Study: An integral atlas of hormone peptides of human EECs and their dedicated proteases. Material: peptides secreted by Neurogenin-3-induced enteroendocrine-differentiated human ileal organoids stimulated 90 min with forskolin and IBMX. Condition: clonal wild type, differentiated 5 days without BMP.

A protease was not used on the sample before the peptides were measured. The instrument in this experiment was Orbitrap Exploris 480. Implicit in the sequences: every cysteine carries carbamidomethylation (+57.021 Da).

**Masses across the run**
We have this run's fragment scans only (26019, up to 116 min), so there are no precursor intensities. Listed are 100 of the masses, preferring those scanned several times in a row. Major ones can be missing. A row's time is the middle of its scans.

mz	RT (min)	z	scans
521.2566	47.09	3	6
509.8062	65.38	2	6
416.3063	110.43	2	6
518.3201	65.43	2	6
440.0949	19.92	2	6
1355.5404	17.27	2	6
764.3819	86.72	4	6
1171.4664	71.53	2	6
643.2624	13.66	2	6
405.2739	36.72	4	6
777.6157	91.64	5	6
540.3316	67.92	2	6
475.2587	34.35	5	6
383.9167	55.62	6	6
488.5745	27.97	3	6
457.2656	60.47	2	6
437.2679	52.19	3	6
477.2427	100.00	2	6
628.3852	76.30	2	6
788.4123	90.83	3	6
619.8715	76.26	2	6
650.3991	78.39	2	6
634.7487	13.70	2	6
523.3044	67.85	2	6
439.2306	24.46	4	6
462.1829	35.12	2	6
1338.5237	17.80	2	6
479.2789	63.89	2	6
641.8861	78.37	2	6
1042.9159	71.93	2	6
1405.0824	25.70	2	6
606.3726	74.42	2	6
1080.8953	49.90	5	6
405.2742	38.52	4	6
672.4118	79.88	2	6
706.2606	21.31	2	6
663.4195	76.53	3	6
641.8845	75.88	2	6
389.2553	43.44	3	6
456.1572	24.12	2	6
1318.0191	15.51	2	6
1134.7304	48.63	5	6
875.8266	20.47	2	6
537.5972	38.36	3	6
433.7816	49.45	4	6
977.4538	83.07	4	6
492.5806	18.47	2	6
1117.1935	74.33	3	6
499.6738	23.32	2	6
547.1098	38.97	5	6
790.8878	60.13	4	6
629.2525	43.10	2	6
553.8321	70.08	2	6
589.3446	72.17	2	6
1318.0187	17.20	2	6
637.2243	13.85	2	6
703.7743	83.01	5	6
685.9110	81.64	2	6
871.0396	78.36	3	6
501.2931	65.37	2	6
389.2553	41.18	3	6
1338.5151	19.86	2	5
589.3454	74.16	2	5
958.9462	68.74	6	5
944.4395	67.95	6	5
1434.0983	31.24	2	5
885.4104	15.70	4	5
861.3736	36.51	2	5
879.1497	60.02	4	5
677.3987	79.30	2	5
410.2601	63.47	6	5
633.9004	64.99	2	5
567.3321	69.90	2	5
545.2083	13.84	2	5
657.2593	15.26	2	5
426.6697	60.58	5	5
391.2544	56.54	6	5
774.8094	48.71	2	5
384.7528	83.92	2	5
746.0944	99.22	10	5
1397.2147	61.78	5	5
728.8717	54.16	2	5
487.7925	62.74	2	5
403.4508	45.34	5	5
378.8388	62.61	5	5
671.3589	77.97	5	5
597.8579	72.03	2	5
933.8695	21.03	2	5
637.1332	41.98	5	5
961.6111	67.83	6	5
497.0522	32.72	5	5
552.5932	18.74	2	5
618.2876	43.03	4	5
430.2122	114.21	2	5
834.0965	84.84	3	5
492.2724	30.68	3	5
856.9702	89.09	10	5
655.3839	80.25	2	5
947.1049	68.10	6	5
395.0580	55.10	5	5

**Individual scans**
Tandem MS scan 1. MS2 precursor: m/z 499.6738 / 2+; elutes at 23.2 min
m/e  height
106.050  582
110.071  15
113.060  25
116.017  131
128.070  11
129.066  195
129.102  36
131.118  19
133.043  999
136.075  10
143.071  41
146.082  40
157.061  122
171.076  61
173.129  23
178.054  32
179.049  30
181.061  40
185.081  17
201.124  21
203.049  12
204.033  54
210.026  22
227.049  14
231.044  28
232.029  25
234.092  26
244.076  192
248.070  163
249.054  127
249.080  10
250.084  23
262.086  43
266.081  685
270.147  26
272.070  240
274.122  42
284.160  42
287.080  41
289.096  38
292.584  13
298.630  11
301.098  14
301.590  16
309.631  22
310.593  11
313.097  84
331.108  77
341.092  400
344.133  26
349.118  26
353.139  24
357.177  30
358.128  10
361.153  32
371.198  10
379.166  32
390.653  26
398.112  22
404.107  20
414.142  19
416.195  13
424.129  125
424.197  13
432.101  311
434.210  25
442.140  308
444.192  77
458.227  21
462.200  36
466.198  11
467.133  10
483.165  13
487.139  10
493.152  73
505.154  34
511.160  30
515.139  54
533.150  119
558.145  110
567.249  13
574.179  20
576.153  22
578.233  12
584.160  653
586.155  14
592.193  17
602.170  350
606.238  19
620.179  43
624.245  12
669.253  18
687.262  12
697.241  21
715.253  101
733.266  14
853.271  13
Possible identities:
* [Gln->pyro-Glu]-QCCTSICS | high, 99%
From: Insulin (INS, P01308)
Ions assigned:
- immonium C(cam), 133.043
- y2+, 266.081
- y1+, 106.050
- b5-H2O+, 602.170
- b3+, 432.101
- b2+, 272.070
- a2+, 244.076
- y2-H2O+, 248.070
- b4+, 533.150
- b6-H2O+, 715.253
- internal CTS-H2O, 331.108
- b4-H2O+, 515.139
- b5+, 620.179
- internal CTSI, 462.200
- a4+, 505.154
- y3+, 379.166
- y3-H2O+, 361.153
- internal CTS, 349.118
- a3+, 404.107
- b6+, 733.266
- y5+, 567.249
- y4+, 466.198

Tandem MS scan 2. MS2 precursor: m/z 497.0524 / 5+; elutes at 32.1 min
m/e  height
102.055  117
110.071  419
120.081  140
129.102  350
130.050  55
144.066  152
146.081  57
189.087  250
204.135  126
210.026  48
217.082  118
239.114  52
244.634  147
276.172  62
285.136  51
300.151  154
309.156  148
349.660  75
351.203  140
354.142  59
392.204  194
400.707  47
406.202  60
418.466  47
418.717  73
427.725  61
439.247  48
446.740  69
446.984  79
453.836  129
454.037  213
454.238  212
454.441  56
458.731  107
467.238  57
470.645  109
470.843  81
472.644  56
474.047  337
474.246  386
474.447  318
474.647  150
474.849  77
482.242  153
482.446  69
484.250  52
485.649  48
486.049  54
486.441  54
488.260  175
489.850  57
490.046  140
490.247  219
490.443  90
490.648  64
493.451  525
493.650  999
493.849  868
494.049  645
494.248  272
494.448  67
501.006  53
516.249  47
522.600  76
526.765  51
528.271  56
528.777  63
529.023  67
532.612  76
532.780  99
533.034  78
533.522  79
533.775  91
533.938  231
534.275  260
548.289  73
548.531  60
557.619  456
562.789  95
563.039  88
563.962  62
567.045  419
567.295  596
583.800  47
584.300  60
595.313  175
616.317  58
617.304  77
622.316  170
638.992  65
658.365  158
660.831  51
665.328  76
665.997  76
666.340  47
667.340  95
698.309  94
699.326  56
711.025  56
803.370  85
Possible identities:
* DTHKSEIAHRFKDLGEEHFKG | high, 99%
From: Albumin (ALB, P02769, Bos taurus), a common contaminant
Ions assigned:
- precursor-NH3^5, 493.650
- precursor-NH3^5 iso1, 493.849
- precursor-NH3^5 iso2, 494.049
- precursor-H2O^5, 493.451
- y14+++, 557.619
- immonium H, 110.071
- y20^5 iso1, 474.246
- y20^5, 474.047
- y20^5 iso2, 474.447
- precursor-NH3^5 iso3, 494.248
- y13+++ iso1, 534.275
- a2+, 189.087
- y13+++, 533.938
- y19^5 iso1, 454.037
- internal THKS, 454.238
- y4+, 488.260
- y15+++, 595.313
- b16+++, 622.316
- y5-H2O++, 300.151
- y20^5 iso3, 474.647
- y5++, 309.156
- y4++, 244.634
- immonium F, 120.081
- y3+, 351.203
- y19^5, 453.836
- y2+, 204.135
- b2+, 217.082
- immonium E, 102.055
- y8++, 458.731
- y17+++, 667.340
- b6+, 698.309
- y7+, 803.370
- y5+, 617.304
- b17+++, 665.328
- b13+++, 522.600
- b6++, 349.660
- b7++, 406.202
- b3+, 354.142
- b5++, 285.136
- y9++, 516.249

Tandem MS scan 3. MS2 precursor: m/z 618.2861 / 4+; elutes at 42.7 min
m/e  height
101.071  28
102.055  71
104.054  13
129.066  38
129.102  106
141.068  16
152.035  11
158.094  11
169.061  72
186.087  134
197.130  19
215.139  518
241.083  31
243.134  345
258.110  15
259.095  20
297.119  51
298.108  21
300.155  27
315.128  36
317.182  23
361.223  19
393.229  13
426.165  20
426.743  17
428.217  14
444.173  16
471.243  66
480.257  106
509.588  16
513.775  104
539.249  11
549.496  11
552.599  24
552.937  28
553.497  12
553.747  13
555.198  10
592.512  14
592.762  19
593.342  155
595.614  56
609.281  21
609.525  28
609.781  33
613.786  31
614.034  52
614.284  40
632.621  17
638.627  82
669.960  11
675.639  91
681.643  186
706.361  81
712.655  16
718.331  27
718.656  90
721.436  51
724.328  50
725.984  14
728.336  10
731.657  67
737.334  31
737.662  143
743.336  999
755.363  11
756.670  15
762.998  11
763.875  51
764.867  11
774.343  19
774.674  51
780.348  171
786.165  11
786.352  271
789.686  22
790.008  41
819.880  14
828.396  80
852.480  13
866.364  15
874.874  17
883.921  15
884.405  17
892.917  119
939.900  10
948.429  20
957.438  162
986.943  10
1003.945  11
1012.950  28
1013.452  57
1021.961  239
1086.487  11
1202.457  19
Possible identities:
* LEGQEEEEDNRDSSMKLSFRA | high, 99%
From: Chromogranin-A (CHGA, P10645)
Ions assigned:
- y19+++, 743.336
- a2+, 215.139
- b2+, 243.134
- y20+++, 786.352
- y17++, 1021.961
- y17+++, 681.643
- y16++, 957.438
- y5+, 593.342
- internal GQ, 186.087
- y15++, 892.917
- y4+, 480.257
- y9++, 513.775
- y16+++, 638.627
- y12++, 706.361
- y14++, 828.396
- immonium E, 102.055
- y12+++, 471.243
- y17-NH3++, 1013.452
- y15+++, 595.614
- precursor-NH3++++, 614.034
- internal EGQ-H2O, 297.119
- y13++, 763.875
- y6+, 721.436
- y18+++, 724.328
- precursor-NH3++++ iso1, 614.284
- internal EGQ, 315.128
- precursor-H2O++++, 613.786
- internal EE-H2O, 241.083
- y17-H2O++, 1012.950
- immonium Q, 101.071
- y14+++ iso1, 552.937
- b3+, 300.155
- y14+++, 552.599
- y16-H2O++, 948.429
- internal EE, 259.095
- y6++, 361.223
- y15-NH3++, 884.405
- y7++, 426.743
- internal EGQE, 444.173
- y13+++, 509.588
- internal QE, 258.110
- b4+, 428.217
- y14-NH3++, 819.880
- y7+, 852.480
- y3+, 393.229
- immonium M, 104.054
- y13-NH3++, 755.363
- b5-H2O+, 539.249
- internal GQ-CO, 158.094
- b17-H2O++, 986.943

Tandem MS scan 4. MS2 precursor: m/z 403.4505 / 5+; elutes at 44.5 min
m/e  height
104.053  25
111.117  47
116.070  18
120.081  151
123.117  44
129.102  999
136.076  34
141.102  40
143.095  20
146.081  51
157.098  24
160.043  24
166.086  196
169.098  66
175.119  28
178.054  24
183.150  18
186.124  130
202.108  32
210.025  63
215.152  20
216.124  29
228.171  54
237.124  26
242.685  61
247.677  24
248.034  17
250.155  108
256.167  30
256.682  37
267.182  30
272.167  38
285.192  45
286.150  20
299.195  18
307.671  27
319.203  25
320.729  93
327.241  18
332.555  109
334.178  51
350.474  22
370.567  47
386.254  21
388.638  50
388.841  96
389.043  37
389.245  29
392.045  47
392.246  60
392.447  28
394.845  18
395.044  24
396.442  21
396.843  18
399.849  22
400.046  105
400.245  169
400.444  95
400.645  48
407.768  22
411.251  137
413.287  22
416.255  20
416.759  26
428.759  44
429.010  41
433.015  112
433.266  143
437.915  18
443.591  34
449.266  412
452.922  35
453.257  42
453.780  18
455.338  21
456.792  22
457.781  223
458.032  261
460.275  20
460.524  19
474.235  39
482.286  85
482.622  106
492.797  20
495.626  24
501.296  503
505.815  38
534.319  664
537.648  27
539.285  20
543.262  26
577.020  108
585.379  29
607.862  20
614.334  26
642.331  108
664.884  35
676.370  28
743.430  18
Possible identities:
* GKVKVGVNGFGRIGRLVTR | high, 99%
From: Glyceraldehyde-3-phosphate dehydrogenase (GAPDH, P04406)
Ions assigned:
- y15+++, 534.319
- y14+++, 501.296
- y12+++, 449.266
- precursor-NH3^5 iso1, 400.245
- immonium F, 120.081
- y11+++, 411.251
- b2+, 186.124
- y16+++, 577.020
- y13+++ iso1, 482.622
- precursor-NH3^5, 400.046
- precursor-NH3^5 iso2, 400.444
- y13+++, 482.286
- b2-NH3+, 169.098
- y10+++, 392.246
- precursor-NH3^5 iso3, 400.645
- y18^5, 392.045
- b3+, 285.192
- y9-NH3++, 505.815
- b5++, 256.682
- y12-NH3++, 664.884
- internal VGV, 256.167
- b3-H2O+, 267.182
- y1+, 175.119
- b5-H2O++, 247.677
- b4+, 413.287
- precursor-H2O^5, 399.849
- y7++, 407.768
- internal KVKV, 455.338
- y11-NH3++, 607.862
- internal VKV, 327.241

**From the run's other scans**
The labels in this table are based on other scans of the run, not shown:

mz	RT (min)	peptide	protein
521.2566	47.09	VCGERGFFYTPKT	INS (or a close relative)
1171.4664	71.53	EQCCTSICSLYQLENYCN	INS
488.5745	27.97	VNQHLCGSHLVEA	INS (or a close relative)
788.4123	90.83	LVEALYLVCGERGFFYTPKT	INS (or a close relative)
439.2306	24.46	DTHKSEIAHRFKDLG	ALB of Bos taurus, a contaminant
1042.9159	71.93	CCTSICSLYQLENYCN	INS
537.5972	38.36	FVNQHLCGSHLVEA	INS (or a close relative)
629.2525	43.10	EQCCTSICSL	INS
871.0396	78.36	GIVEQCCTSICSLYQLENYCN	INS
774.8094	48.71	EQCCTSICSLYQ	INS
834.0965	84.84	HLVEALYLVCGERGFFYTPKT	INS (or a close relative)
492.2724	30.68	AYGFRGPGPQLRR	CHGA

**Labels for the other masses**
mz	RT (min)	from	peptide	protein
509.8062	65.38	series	probably an ethoxylated polymer, one of a series with steps of C2H4O	-
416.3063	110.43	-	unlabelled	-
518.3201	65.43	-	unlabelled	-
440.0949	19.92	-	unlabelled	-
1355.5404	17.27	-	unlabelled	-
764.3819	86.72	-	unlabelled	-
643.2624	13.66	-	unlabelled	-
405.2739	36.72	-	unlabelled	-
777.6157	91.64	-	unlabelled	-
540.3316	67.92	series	probably an ethoxylated polymer, one of a series with steps of C2H4O	-
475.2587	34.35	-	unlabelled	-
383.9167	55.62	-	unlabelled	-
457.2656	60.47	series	probably an ethoxylated polymer, one of a series with steps of C2H4O	-
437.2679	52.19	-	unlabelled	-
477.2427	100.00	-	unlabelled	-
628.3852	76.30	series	probably an ethoxylated polymer, one of a series with steps of C2H4O	-
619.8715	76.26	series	probably an ethoxylated polymer, one of a series with steps of C2H4O	-
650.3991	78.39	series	probably an ethoxylated polymer, one of a series with steps of C2H4O	-
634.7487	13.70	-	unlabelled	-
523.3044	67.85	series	probably an ethoxylated polymer, one of a series with steps of C2H4O	-
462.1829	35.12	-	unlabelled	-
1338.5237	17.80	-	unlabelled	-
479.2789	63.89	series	probably an ethoxylated polymer, one of a series with steps of C2H4O	-
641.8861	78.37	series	probably an ethoxylated polymer, one of a series with steps of C2H4O	-
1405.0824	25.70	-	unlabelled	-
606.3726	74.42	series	probably an ethoxylated polymer, one of a series with steps of C2H4O	-
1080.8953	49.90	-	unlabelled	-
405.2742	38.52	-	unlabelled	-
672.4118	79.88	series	probably an ethoxylated polymer, one of a series with steps of C2H4O	-
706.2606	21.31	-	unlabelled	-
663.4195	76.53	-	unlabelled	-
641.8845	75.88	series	probably an ethoxylated polymer, one of a series with steps of C2H4O	-
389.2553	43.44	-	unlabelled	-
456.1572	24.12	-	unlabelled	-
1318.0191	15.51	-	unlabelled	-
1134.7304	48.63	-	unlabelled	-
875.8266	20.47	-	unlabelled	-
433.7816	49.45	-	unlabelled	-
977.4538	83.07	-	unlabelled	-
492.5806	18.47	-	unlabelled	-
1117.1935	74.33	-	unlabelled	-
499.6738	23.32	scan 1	[Gln->pyro-Glu]-QCCTSICS	INS
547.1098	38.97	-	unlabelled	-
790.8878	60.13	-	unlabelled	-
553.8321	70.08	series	probably an ethoxylated polymer, one of a series with steps of C2H4O	-
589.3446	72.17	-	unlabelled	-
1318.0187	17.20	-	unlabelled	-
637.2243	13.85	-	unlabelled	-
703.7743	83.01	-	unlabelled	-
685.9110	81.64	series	probably an ethoxylated polymer, one of a series with steps of C2H4O	-
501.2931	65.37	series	probably an ethoxylated polymer, one of a series with steps of C2H4O	-
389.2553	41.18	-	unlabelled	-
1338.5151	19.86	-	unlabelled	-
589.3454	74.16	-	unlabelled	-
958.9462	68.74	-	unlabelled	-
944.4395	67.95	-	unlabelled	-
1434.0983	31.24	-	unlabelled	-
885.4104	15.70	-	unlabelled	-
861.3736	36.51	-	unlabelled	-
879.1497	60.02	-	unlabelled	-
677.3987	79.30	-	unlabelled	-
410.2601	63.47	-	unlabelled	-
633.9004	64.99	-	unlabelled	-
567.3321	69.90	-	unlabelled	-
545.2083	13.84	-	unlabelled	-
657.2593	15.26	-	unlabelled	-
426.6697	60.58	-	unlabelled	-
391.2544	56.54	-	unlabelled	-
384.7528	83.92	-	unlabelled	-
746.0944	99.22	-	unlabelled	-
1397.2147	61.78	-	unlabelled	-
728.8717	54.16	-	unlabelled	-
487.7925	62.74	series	probably an ethoxylated polymer, one of a series with steps of C2H4O	-
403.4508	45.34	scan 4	GKVKVGVNGFGRIGRLVTR	GAPDH
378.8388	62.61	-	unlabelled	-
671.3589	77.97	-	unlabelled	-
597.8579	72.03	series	probably an ethoxylated polymer, one of a series with steps of C2H4O	-
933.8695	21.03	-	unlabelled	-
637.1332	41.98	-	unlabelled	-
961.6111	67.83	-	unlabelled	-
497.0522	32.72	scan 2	DTHKSEIAHRFKDLGEEHFKG	ALB of Bos taurus, a contaminant
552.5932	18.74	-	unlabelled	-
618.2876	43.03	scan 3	LEGQEEEEDNRDSSMKLSFRA	CHGA
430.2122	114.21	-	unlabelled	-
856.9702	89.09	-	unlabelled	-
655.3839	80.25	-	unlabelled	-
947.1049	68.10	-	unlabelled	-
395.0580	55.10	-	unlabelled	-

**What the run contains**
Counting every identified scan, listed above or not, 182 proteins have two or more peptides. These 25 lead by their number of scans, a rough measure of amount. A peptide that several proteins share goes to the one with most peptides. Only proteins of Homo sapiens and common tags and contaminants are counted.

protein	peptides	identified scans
Chromogranin-A (CHGA, P10645)	338	545
Albumin (ALB, P02769, Bos taurus), a common contaminant	373	487
Insulin (INS, P01308)	170	467
Keratin, type II cytoskeletal 8 (KRT8, P05787)	229	251
Mucin-6 (MUC6, Q6W4X9)	166	192
Somatostatin (SST, P61278)	68	79
Actin, cytoplasmic 1 (ACTB, P60709)	66	78
Polymeric immunoglobulin receptor (PIGR, P01833)	63	71
Keratin, type I cytoskeletal 18 (KRT18, P05783)	55	59
Insulin-like growth factor-binding protein 3 (IGFBP3, P17936)	47	56
Retinoic acid receptor responder protein 1 (RARRES1, P49788)	42	47
Glyceraldehyde-3-phosphate dehydrogenase (GAPDH, P04406)	40	47
Secretogranin-1 (CHGB, P05060)	33	39
Serine protease inhibitor Kazal-type 4 (SPINK4, O60575)	15	39
Pyruvate kinase PKM (PKM, P14618)	34	35
Retinoic acid-induced protein 3 (GPRC5A, Q8NFJ5)	17	34
Keratin, type I cytoskeletal 19 (KRT19, P08727)	23	25
Neuroendocrine protein 7B2 (SCG5, P05408)	20	25
Histone H2B type 1-C/E/F/G/I (H2BC4, P62807) (or a close relative)	24	24
Ezrin (EZR, P15311)	21	22
Serotransferrin (TF, Q29443, Bos taurus), a common contaminant	15	19
Cadherin-1 (CDH1, P12830)	13	19
Phosphoglycerate kinase 1 (PGK1, P00558)	12	19
Olfactomedin-4 (OLFM4, Q6UX06)	12	19
Histone H3.1 (H3C1, P68431) (or a close relative)	17	17